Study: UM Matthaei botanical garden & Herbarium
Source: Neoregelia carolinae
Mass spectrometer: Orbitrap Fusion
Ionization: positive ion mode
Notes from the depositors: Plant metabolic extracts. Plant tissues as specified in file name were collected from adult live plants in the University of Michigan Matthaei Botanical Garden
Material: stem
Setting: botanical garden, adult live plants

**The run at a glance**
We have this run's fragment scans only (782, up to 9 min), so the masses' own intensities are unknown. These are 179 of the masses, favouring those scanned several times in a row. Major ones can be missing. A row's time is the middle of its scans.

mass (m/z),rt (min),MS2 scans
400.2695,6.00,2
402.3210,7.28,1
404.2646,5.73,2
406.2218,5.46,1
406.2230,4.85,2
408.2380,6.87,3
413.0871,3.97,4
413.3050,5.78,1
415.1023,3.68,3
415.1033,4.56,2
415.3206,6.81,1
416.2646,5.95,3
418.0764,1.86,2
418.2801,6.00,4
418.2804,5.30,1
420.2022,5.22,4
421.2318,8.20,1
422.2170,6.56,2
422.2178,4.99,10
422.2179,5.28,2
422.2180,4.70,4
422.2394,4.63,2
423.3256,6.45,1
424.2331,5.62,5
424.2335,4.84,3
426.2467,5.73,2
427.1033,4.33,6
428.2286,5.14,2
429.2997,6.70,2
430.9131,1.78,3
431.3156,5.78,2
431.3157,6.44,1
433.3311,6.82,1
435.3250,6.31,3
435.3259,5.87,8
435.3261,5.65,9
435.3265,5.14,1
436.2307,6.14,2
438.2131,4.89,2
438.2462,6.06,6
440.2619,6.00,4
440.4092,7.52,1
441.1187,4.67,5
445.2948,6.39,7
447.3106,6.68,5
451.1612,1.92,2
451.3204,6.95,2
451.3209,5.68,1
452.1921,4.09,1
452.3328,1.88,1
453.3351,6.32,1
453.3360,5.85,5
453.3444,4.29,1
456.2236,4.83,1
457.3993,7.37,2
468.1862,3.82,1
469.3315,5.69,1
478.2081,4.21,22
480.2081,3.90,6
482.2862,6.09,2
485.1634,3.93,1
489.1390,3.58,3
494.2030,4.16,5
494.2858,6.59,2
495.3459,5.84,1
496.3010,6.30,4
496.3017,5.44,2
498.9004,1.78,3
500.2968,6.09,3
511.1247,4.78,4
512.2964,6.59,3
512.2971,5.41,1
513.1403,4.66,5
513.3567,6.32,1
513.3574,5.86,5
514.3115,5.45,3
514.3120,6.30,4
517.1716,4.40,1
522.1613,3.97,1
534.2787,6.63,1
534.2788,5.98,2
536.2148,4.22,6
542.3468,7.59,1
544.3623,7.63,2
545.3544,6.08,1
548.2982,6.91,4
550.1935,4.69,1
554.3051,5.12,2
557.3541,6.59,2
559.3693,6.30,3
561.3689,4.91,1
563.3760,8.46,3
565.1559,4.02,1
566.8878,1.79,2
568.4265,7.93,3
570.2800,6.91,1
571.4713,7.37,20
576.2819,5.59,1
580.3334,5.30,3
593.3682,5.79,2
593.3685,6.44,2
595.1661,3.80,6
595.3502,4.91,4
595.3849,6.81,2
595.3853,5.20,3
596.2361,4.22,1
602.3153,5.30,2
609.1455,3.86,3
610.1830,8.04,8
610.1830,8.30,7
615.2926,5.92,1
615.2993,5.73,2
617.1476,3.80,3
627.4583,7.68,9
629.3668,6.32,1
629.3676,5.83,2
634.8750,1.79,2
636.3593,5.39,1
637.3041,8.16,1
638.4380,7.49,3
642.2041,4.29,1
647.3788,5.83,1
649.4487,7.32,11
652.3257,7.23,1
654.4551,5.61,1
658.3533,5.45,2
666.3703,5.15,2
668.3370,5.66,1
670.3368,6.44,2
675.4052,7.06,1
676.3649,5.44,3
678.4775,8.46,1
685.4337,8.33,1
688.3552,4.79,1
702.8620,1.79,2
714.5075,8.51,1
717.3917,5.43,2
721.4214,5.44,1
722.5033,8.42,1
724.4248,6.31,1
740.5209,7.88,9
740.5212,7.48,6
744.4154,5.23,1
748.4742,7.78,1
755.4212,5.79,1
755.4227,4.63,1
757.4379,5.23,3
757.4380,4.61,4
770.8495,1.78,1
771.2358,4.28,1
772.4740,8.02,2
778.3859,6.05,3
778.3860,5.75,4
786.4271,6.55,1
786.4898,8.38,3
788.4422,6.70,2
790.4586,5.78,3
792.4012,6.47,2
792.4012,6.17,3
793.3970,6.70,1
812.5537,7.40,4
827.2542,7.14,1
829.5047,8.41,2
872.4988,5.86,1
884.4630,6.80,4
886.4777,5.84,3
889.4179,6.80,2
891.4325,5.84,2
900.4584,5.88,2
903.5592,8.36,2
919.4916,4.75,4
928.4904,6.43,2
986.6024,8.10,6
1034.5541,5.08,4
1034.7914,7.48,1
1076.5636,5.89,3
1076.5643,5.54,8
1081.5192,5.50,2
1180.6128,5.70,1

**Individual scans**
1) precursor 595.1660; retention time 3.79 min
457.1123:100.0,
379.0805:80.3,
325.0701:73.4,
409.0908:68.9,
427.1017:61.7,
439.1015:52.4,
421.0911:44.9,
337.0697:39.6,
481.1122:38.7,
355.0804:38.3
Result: Vicenin 2, C27H30O15, [M+H]+, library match (level 2). SMILES O=c1cc(-c2ccc(O)cc2)oc2c(C3OC(CO)C(O)C(O)C3O)c(O)c(C3OC(CO)C(O)C(O)C3O)c(O)c12.
Peak formulas, by exact mass:
325.0701 C18H13O6+
337.0697 C19H13O6+
355.0804 C19H15O7+
427.1017 C22H19O9+
457.1123 C23H21O10+
481.1122 C25H21O10+

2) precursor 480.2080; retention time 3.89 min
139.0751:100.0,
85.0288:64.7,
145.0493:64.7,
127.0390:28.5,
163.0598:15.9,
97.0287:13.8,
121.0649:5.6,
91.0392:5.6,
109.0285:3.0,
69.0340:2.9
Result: Likely formula C20H30O12 ([M+NH4]+, ion C20H34NO12+). Estimated probability 1.00.
Candidates for C20H30O12 [M+NH4]+, with the chance of each:
COc1cc(C)ccc1OC1OC(COC2OC(CO)C(O)C(O)C2O)C(O)C(O)C1O (in silico): 0.16
Cc1cc(OC2OC(CO)C(O)C(O)C2O)c(OC2OC(CO)C(O)C(O)C2O)cc1C: 0.03
other: 0.81
Peak formulas, by exact mass:
85.0288 C4H5O2+
91.0392 C3H7O3+
97.0287 C5H5O2+
121.0649 C8H9O+
127.0390 C6H7O3+
139.0751 C8H11O2+
145.0493 C6H9O4+
163.0598 C6H11O5+

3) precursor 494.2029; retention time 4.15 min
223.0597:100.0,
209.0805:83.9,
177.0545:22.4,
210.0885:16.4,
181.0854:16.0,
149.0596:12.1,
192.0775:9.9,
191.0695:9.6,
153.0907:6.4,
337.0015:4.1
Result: Likely formula C24H28O10 ([M+NH4]+, ion C24H32NO10+). Estimated probability 0.99.
Candidates for C24H28O10 [M+NH4]+, with the chance of each:
COc1cc(C(=O)C(COC(C)=O)Oc2c(OC)cc(C)cc2OC)cc(OC)c1OC(C)=O: 0.08
COc1cc(C(OC(C)=O)C(C)Oc2c(OC)cc(C=CC(=O)O)cc2OC)cc(OC)c1O (in silico): 0.04
other: 0.88
Peak formulas, by exact mass:
149.0596 C9H9O2+
153.0907 C9H13O2+
177.0545 C10H9O3+
181.0854 C10H13O3+
191.0695 C11H11O3+
209.0805 C11H13O4+
210.0885 C11H14O4+•
223.0597 C11H11O5+

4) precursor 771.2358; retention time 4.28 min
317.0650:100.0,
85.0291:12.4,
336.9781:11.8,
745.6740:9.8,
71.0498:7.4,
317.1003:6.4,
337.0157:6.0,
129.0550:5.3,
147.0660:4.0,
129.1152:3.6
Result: Tentatively COc1cc(-c2oc3cc(OC4OC(COC5OC(C)C(O)C(O)C5O)C(O)C(O)C4O)cc(O)c3c(=O)c2OC2OC(C)C(O)C(O)C2O)ccc1O or a related isomer (C34H42O20, [M+H]+). Estimated probability 0.52.
Peak formulas, by exact mass:
71.0498 C4H7O+
85.0291 C4H5O2+
129.0550 C6H9O3+
317.0650 C16H13O7+

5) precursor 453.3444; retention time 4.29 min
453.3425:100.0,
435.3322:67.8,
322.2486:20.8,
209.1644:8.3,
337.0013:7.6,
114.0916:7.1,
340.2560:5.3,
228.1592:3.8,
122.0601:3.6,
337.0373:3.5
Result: Tentatively O=C1CCCCCNC(=O)CCCCCNC(=O)CCCCCNC(=O)CCCCCN1 (C24H44N4O4, [M+H]+). Estimated probability 0.61.
Candidates for C24H44N4O4 [M+H]+, with the chance of each:
O=C1CCCCCNC(=O)CCCCCNC(=O)CCCCCNC(=O)CCCCCN1: 0.61
other: 0.39
Peak formulas, by exact mass:
114.0916 C6H12NO+
122.0601 C7H8NO+
209.1644 C12H21N2O+
228.1592 C12H22NO3+
322.2486 C18H32N3O2+
435.3322 C24H43N4O3+ (loss of H2O)
453.3425 C24H45N4O4+ (precursor)

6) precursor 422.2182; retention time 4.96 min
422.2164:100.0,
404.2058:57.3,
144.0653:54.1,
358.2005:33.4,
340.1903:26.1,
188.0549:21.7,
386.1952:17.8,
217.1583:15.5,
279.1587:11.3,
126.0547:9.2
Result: Likely formula C22H31NO7 ([M+H]+, ion C22H32NO7+). Estimated probability 0.97.
Peak formulas, by exact mass:
126.0547 C6H8NO2+
144.0653 C6H10NO3+
188.0549 C7H10NO5+
217.1583 C15H21O+
279.1587 C16H23O4+
340.1903 C21H26NO3+
358.2005 C21H28NO4+ (loss of CH2O2 + H2O)
386.1952 C22H28NO5+ (loss of 2 H2O)
404.2058 C22H30NO6+ (loss of H2O)
422.2164 C22H32NO7+ (precursor)

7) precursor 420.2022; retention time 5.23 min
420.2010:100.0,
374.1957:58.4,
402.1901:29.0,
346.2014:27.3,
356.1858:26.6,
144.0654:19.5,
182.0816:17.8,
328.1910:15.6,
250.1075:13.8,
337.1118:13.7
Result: Likely formula C22H29NO7 ([M+H]+, ion C22H30NO7+). Estimated probability 0.74.
Peak formulas, by exact mass:
144.0654 C6H10NO3+
182.0816 C9H12NO3+
250.1075 C13H16NO4+
328.1910 C20H26NO3+ (loss of C2H4O4)
346.2014 C20H28NO4+ (loss of C2H2O3)
356.1858 C21H26NO4+ (loss of CH2O2 + H2O)
374.1957 C21H28NO5+ (loss of CH2O2)
402.1901 C22H28NO6+ (loss of H2O)
420.2010 C22H30NO7+ (precursor)

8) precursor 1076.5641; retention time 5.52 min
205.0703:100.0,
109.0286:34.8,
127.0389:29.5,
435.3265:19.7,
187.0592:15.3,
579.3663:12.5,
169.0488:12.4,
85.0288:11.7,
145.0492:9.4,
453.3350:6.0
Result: Likely formula C52H82O22 ([M+NH4]+, ion C52H86NO22+). Estimated probability 0.96.
Peak formulas, by exact mass:
85.0288 C4H5O2+
109.0286 C6H5O2+
127.0389 C6H7O3+
145.0492 C6H9O4+
169.0488 C8H9O4+
205.0703 C8H13O6+
435.3265 C30H43O2+
453.3350 C30H45O3+

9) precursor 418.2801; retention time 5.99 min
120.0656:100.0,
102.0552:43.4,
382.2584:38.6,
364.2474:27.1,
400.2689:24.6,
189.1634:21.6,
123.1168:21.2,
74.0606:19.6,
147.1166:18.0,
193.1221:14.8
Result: Likely formula C21H39NO7 ([M+H]+, ion C21H40NO7+). Estimated probability 0.96.
Peak formulas, by exact mass:
74.0606 C3H8NO+
102.0552 C4H8NO2+
120.0656 C4H10NO3+
123.1168 C9H15+
147.1166 C11H15+
189.1634 C14H21+
193.1221 C12H17O2+
364.2474 C21H34NO4+ (loss of 3 H2O)
382.2584 C21H36NO5+ (loss of 2 H2O)
400.2689 C21H38NO6+ (loss of H2O)

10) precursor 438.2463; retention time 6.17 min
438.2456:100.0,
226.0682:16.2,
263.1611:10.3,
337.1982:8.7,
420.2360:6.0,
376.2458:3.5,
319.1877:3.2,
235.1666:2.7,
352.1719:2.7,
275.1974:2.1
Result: Likely formula C21H37NO7 ([M+Na]+, ion C21H37NNaO7+). Estimated probability 0.99.
Peak formulas, by exact mass:
226.0682 C8H13NNaO5+
235.1666 C13H24NaO2+
263.1611 C14H24NaO3+
275.1974 C16H28NaO2+
319.1877 C17H28NaO4+
337.1982 C17H30NaO5+
352.1719 C16H27NNaO6+ (loss of C5H10O)
376.2458 C20H35NNaO4+ (loss of CH2O3)
420.2360 C21H35NNaO6+ (loss of H2O)
438.2456 C21H37NNaO7+ (precursor)

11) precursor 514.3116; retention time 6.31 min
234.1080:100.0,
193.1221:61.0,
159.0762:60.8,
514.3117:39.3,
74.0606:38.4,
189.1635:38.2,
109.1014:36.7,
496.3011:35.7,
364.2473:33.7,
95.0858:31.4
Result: Tentatively Eucalactam B, CCC(C)C1OC(=O)CNC(=O)CNC(=O)C(C(C)O)NC(=O)C(C)C(O)CC(O)CCC=CC1C or a related isomer (C25H43N3O8, [M+H]+). Estimated probability 0.52.
Candidates for C25H43N3O8 [M+H]+, with the chance of each:
Eucalactam B, CCC(C)C1OC(=O)CNC(=O)CNC(=O)C(C(C)O)NC(=O)C(C)C(O)CC(O)CCC=CC1C: 0.41
other: 0.59
Peak formulas, by exact mass:
74.0606 C3H8NO+
95.0858 C7H11+
109.1014 C8H13+
159.0762 C6H11N2O3+
189.1635 C14H21+
193.1221 C12H17O2+
234.1080 C8H16N3O5+
364.2473 C21H34NO4+
496.3011 C25H42N3O7+ (loss of H2O)
514.3117 C25H44N3O8+ (precursor)

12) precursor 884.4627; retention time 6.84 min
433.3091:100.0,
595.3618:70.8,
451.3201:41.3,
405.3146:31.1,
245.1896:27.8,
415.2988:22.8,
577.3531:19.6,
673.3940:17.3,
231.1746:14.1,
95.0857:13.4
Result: Likely formula C44H66O17 ([M+NH4]+, ion C44H70NO17+). Estimated probability 0.93.
Peak formulas, by exact mass:
95.0857 C7H11+
231.1746 C16H23O+
245.1896 C17H25O+
405.3146 C29H41O+
415.2988 C30H39O+
433.3091 C30H41O2+
451.3201 C30H43O3+
595.3618 C36H51O7+
673.3940 C38H57O10+

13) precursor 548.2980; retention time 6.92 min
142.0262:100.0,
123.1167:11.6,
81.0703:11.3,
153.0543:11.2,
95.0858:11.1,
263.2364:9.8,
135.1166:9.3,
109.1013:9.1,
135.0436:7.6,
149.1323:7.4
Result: Tentatively AKML D, CC1CCCC=CCCCCCCCCC(O)C(O)C2OC2C(OP(=O)(O)OCCN)CC=CC(=O)O1 (C26H46NO9P, [M+H]+). Estimated probability 0.67.
Candidates for C26H46NO9P [M+H]+, with the chance of each:
AKML D, CC1CCCC=CCCCCCCCCC(O)C(O)C2OC2C(OP(=O)(O)OCCN)CC=CC(=O)O1: 0.67
other: 0.33
Peak formulas, by exact mass:
81.0703 C6H9+
95.0858 C7H11+
109.1013 C8H13+
123.1167 C9H15+
135.0436 C8H7O2+
135.1166 C10H15+
142.0262 C2H9NO4P+
149.1323 C11H17+
153.0543 C8H9O3+
263.2364 C18H31O+

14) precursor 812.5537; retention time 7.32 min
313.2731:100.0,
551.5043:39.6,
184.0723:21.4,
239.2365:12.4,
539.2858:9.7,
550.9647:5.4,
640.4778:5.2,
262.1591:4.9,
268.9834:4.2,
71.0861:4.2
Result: SQDG 16:0_16:0, C41H78O12S, [M+NH4]+; sulfoquinovosyldiacylglycerol by its class-specific fragments. Branching and the place of the chain on the backbone are not determined.
Peak formulas, by exact mass:
71.0861 C5H11+
239.2365 C16H31O+
262.1591 C19H20N+
313.2731 C19H37O3+
551.5043 C35H67O4+

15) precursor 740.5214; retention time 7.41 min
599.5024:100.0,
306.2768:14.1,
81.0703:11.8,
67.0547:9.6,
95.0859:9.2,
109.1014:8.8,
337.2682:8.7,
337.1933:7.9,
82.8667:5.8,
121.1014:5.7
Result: [M+H]+ of PE 36:4, C41H74NO8P (rule-based lipid annotation).
Peak formulas, by exact mass:
67.0547 C5H7+
81.0703 C6H9+
95.0859 C7H11+
109.1014 C8H13+
121.1014 C9H13+
337.1933 C19H30O3P+
599.5024 C39H67O4+

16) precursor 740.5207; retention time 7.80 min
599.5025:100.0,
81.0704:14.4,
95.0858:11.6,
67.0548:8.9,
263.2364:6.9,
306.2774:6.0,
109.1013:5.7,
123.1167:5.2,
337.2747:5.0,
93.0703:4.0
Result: Level 3: PE 36:4 | C41H74NO8P | [M+H]+.
Peak formulas, by exact mass:
67.0548 C5H7+
81.0704 C6H9+
93.0703 C7H9+
95.0858 C7H11+
109.1013 C8H13+
123.1167 C9H15+
263.2364 C18H31O+
337.2747 C21H37O3+
599.5025 C39H67O4+

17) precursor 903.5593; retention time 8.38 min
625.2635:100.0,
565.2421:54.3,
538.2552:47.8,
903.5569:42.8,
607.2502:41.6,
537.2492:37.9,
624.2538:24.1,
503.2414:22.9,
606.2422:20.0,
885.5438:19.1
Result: Tentatively C=Cc1c(C)c2cc3nc(c4c5nc(cc6[nH]c(cc1[nH]2)c(C)c6CC)C(C)=C5C(=O)OC4(O)C(=O)OC)C(CCC(=O)OCC=C(C)CCCC(C)CCCC(C)CCCC(C)C)C3C or a related isomer (C55H74N4O7, [M+H]+). Estimated probability 0.62.
Peak formulas, by exact mass:
537.2492 C32H33N4O4+
538.2552 C29H36N3O7+
625.2635 C35H37N4O7+
903.5569 C55H75N4O7+ (precursor)

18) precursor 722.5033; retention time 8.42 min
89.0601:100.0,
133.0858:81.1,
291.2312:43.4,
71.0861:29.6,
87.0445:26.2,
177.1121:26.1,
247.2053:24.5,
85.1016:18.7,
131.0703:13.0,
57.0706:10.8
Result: Tentatively CCCCCCCCCc1ccc(OCCOCCOCCOCCOCCOCCOCCOCCOCCOCCOCCO)cc1 or a related isomer (C37H68O12, [M+NH4]+). Estimated probability 0.52.
Candidates for C37H68O12 [M+NH4]+, with the chance of each:
CCCCCCCCCc1ccc(OCCOCCOCCOCCOCCOCCOCCOCCOCCOCCOCCO)cc1: 0.37
CCCCCCC(C)(C)c1ccc(OCCOCCOCCOCCOCCOCCOCCOCCOCCOCCOCCO)cc1: 0.11
CCC(C)CCC(CC)c1ccc(OCCOCCOCCOCCOCCOCCOCCOCCOCCOCCOCCO)cc1: 0.06
other: 0.46
Peak formulas, by exact mass:
57.0706 C4H9+
71.0861 C5H11+
85.1016 C6H13+
87.0445 C4H7O2+
89.0601 C4H9O2+
131.0703 C6H11O3+
133.0858 C6H13O3+
177.1121 C8H17O4+
247.2053 C17H27O+
291.2312 C19H31O2+

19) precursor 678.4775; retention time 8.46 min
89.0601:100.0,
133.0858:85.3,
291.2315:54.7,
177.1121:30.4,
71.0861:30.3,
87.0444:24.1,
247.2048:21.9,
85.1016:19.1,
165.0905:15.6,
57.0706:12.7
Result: Tentatively CCCCCCCCCc1ccc(OCCOCCOCCOCCOCCOCCOCCOCCOCCOCCO)cc1 or a related isomer (C35H64O11, [M+NH4]+). Estimated probability 0.52.
Candidates for C35H64O11 [M+NH4]+, with the chance of each:
CCCCCCCCCc1ccc(OCCOCCOCCOCCOCCOCCOCCOCCOCCOCCO)cc1: 0.18
CCCCCCC(C)(C)c1ccc(OCCOCCOCCOCCOCCOCCOCCOCCOCCOCCO)cc1: 0.14
CC(C)CC(C)CC(C)c1ccc(OCCOCCOCCOCCOCCOCCOCCOCCOCCOCCO)cc1: 0.06
other: 0.62
Peak formulas, by exact mass:
57.0706 C4H9+
71.0861 C5H11+
85.1016 C6H13+
87.0444 C4H7O2+
89.0601 C4H9O2+
133.0858 C6H13O3+
165.0905 C10H13O2+
177.1121 C8H17O4+
247.2048 C17H27O+
291.2315 C19H31O2+

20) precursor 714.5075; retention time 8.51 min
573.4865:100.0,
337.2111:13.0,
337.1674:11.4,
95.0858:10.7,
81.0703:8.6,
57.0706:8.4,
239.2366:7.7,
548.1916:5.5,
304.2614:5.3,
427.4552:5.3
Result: Level 3: PE 34:3 | C39H72NO8P | [M+H]+. Only the total of carbons and double bonds is known.
Peak formulas, by exact mass:
57.0706 C4H9+
81.0703 C6H9+
95.0858 C7H11+
239.2366 C16H31O+
337.1674 C21H23NO3+•
573.4865 C37H65O4+

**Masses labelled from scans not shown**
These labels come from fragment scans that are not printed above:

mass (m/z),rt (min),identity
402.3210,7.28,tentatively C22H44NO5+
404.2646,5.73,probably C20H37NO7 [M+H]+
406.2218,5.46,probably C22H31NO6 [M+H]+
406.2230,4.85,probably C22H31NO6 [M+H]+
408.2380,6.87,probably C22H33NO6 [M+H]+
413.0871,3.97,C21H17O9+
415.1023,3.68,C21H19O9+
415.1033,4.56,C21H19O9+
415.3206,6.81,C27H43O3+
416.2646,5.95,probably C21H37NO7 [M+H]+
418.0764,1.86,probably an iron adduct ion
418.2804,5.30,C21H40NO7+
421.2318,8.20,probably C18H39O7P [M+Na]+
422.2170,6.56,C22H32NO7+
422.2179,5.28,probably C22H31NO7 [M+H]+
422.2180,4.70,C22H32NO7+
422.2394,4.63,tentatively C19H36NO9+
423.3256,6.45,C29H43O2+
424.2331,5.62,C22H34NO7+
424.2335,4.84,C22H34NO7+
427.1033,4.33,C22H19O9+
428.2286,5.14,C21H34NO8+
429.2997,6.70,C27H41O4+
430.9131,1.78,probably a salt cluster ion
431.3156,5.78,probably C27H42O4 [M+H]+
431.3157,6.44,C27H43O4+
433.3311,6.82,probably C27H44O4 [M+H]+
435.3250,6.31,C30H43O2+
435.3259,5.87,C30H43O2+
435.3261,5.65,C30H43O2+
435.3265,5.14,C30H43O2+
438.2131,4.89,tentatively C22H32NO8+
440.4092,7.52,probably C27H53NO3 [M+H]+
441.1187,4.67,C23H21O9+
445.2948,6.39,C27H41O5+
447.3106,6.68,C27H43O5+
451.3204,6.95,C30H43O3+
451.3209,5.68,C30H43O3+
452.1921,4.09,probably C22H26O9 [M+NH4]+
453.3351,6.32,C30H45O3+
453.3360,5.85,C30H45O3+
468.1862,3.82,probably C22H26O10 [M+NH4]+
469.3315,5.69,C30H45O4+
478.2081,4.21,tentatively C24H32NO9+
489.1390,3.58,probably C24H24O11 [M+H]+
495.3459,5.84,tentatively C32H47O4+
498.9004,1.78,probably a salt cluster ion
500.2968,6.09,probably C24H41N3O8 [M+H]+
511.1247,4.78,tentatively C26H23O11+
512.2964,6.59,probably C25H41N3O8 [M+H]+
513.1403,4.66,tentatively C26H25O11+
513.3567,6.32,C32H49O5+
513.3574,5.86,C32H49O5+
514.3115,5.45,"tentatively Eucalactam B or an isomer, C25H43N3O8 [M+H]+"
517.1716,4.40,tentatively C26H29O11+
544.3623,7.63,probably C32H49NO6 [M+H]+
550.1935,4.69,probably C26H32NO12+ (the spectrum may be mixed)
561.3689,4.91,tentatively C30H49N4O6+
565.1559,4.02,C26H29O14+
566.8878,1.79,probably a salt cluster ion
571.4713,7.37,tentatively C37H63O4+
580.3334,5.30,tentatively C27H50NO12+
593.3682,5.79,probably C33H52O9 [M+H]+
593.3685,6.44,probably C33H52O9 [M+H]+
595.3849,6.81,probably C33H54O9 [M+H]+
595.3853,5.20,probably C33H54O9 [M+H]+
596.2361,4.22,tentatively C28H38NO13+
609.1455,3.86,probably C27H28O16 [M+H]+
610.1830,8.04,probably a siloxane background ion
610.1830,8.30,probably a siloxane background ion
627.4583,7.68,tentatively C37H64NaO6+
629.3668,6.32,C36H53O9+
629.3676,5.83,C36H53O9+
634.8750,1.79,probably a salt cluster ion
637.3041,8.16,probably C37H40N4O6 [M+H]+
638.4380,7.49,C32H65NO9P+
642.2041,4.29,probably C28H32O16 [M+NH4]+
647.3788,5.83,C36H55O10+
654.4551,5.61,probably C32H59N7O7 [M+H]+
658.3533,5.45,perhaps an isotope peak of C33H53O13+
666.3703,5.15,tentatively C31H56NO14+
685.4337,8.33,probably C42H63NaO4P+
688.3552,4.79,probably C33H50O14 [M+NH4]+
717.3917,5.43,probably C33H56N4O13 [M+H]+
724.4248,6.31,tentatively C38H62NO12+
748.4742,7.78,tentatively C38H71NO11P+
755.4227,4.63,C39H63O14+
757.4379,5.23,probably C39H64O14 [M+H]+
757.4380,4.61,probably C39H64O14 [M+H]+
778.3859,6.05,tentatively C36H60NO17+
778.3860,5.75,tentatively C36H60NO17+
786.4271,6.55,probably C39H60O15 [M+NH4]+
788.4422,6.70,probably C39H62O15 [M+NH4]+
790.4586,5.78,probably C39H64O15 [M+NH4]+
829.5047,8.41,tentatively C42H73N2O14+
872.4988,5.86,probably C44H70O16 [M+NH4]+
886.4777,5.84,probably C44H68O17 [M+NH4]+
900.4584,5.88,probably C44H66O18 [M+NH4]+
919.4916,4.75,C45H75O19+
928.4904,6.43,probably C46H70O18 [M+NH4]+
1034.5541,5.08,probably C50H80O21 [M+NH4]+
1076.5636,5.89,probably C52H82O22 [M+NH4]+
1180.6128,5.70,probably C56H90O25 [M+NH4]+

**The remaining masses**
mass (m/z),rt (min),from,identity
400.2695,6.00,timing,probably [M+H-H2O]+ of the molecule that gives 418.2801 (C21H39NO7)
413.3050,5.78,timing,probably [M+H-H2O]+ of the molecule that gives 431.3156 (C27H42O4)
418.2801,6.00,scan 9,probably C21H39NO7 [M+H]+
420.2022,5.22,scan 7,probably C22H29NO7 [M+H]+
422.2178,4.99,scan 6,probably C22H31NO7 [M+H]+
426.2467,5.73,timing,probably [M+Na]+ of the molecule that gives 404.2646 (C20H37NO7)
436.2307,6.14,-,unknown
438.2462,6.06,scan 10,probably C21H37NO7 [M+Na]+
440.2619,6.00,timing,probably [M+Na]+ of the molecule that gives 418.2801 (C21H39NO7)
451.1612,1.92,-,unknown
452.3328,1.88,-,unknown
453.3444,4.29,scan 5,"tentatively O=C1CCCCCNC(=O)CCCCCNC(=O)CCCCCNC(=O)CCCCCN1, C24H44N4O4 [M+H]+, usually a lab contaminant"
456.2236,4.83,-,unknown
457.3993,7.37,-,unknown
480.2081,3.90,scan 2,probably C20H30O12 [M+NH4]+
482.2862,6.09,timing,probably [M+H-H2O]+ of the molecule that gives 500.2968 (C24H41N3O8)
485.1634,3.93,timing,probably [M+Na]+ of the molecule that gives 480.2081 (C20H30O12)
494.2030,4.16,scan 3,probably C24H28O10 [M+NH4]+
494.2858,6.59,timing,probably [M+H-H2O]+ of the molecule that gives 512.2964 (C25H41N3O8)
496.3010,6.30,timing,probably [M+H-H2O]+ of the molecule that gives 514.3120 (tentatively Eucalactam B or an isomer)
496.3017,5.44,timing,probably [M+H-H2O]+ of the molecule that gives 514.3115 (tentatively Eucalactam B or an isomer)
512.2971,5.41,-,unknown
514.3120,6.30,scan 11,"tentatively Eucalactam B or an isomer, C25H43N3O8 [M+H]+"
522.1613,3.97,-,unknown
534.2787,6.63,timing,probably [M+Na]+ of the molecule that gives 512.2964 (C25H41N3O8)
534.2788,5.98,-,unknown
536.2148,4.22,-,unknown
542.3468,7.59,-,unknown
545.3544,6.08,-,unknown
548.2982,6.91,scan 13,"tentatively AKML D, C26H46NO9P [M+H]+"
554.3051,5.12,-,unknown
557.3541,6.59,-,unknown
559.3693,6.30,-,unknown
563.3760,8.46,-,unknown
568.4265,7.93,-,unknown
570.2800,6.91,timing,probably [M+Na]+ of the molecule that gives 548.2982 (tentatively AKML D)
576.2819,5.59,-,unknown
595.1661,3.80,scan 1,"putatively Vicenin 2, C27H30O15 [M+H]+"
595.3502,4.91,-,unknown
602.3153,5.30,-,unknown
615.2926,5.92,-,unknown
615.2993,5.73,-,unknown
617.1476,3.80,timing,probably [M+Na]+ of the molecule that gives 595.1661 (putatively Vicenin 2)
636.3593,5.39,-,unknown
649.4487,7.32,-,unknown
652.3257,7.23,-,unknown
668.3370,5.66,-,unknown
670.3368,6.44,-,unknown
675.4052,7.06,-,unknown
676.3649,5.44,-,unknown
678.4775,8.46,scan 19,"tentatively CCCCCCCCCc1ccc(OCCOCCOCCOCCOCCOCCOCCOCCOCCOCCO)cc1 or an isomer, C35H64O11 [M+NH4]+, usually a lab contaminant"
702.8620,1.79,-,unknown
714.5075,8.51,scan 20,"PE 34:3, C39H72NO8P [M+H]+"
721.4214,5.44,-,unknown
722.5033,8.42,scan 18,"tentatively CCCCCCCCCc1ccc(OCCOCCOCCOCCOCCOCCOCCOCCOCCOCCOCCO)cc1 or an isomer, C37H68O12 [M+NH4]+, usually a lab contaminant"
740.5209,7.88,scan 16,"PE 36:4, C41H74NO8P [M+H]+"
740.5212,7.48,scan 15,"PE 36:4, C41H74NO8P [M+H]+"
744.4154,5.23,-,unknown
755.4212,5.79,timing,probably [M+H-H2O]+ of the molecule that gives 790.4586 (C39H64O15)
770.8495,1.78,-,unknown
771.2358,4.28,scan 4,"tentatively COc1cc(-c2oc3cc(OC4OC(COC5OC(C)C(O)C(O)C5O)C(O)C(O)C4O)cc(O)c3c(=O)c2OC2OC(C)C(O)C(O)C2O)ccc1O or an isomer, C34H42O20 [M+H]+"
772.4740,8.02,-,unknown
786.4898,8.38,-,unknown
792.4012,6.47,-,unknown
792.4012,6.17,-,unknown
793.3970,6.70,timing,probably [M+Na]+ of the molecule that gives 788.4422 (C39H62O15)
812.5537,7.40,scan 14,"SQDG 16:0_16:0, C41H78O12S [M+NH4]+"
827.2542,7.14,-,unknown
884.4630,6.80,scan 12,probably C44H66O17 [M+NH4]+
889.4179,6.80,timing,probably [M+Na]+ of the molecule that gives 884.4630 (C44H66O17)
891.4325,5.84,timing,probably [M+Na]+ of the molecule that gives 886.4777 (C44H68O17)
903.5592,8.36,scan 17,"tentatively C=Cc1c(C)c2cc3nc(c4c5nc(cc6[nH]c(cc1[nH]2)c(C)c6CC)C(C)=C5C(=O)OC4(O)C(=O)OC)C(CCC(=O)OCC=C(C)CCCC(C)CCCC(C)CCCC(C)C)C3C or an isomer, C55H74N4O7 [M+H]+"
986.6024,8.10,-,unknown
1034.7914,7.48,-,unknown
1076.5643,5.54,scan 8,probably C52H82O22 [M+NH4]+
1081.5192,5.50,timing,probably [M+Na]+ of the molecule that gives 1076.5643 (C52H82O22)

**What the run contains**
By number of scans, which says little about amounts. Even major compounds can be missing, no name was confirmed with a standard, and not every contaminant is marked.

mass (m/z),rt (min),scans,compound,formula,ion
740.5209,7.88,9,PE 36:4,C41H74NO8P,[M+H]+
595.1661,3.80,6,putatively Vicenin 2,C27H30O15,[M+H]+
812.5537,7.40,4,SQDG 16:0_16:0,C41H78O12S,[M+NH4]+
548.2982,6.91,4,tentatively AKML D,C26H46NO9P,[M+H]+
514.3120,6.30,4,tentatively Eucalactam B or an isomer,C25H43N3O8,[M+H]+
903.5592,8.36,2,tentatively C=Cc1c(C)c2cc3nc(c4c5nc(cc6[nH]c(cc1[nH]2)c(C)c6CC)C(C)=C5C(=O)OC4(O)C(=O)OC)C(CCC(=O)OCC=C(C)CCCC(C)CCCC(C)CCCC(C)C)C3C or an isomer,C55H74N4O7,[M+H]+
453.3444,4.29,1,"tentatively O=C1CCCCCNC(=O)CCCCCNC(=O)CCCCCNC(=O)CCCCCN1, usually a lab contaminant",C24H44N4O4,[M+H]+
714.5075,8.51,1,PE 34:3,C39H72NO8P,[M+H]+
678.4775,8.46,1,"tentatively CCCCCCCCCc1ccc(OCCOCCOCCOCCOCCOCCOCCOCCOCCOCCO)cc1 or an isomer, usually a lab contaminant",C35H64O11,[M+NH4]+
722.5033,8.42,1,"tentatively CCCCCCCCCc1ccc(OCCOCCOCCOCCOCCOCCOCCOCCOCCOCCOCCO)cc1 or an isomer, usually a lab contaminant",C37H68O12,[M+NH4]+
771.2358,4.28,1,tentatively COc1cc(-c2oc3cc(OC4OC(COC5OC(C)C(O)C(O)C5O)C(O)C(O)C4O)cc(O)c3c(=O)c2OC2OC(C)C(O)C(O)C2O)ccc1O or an isomer,C34H42O20,[M+H]+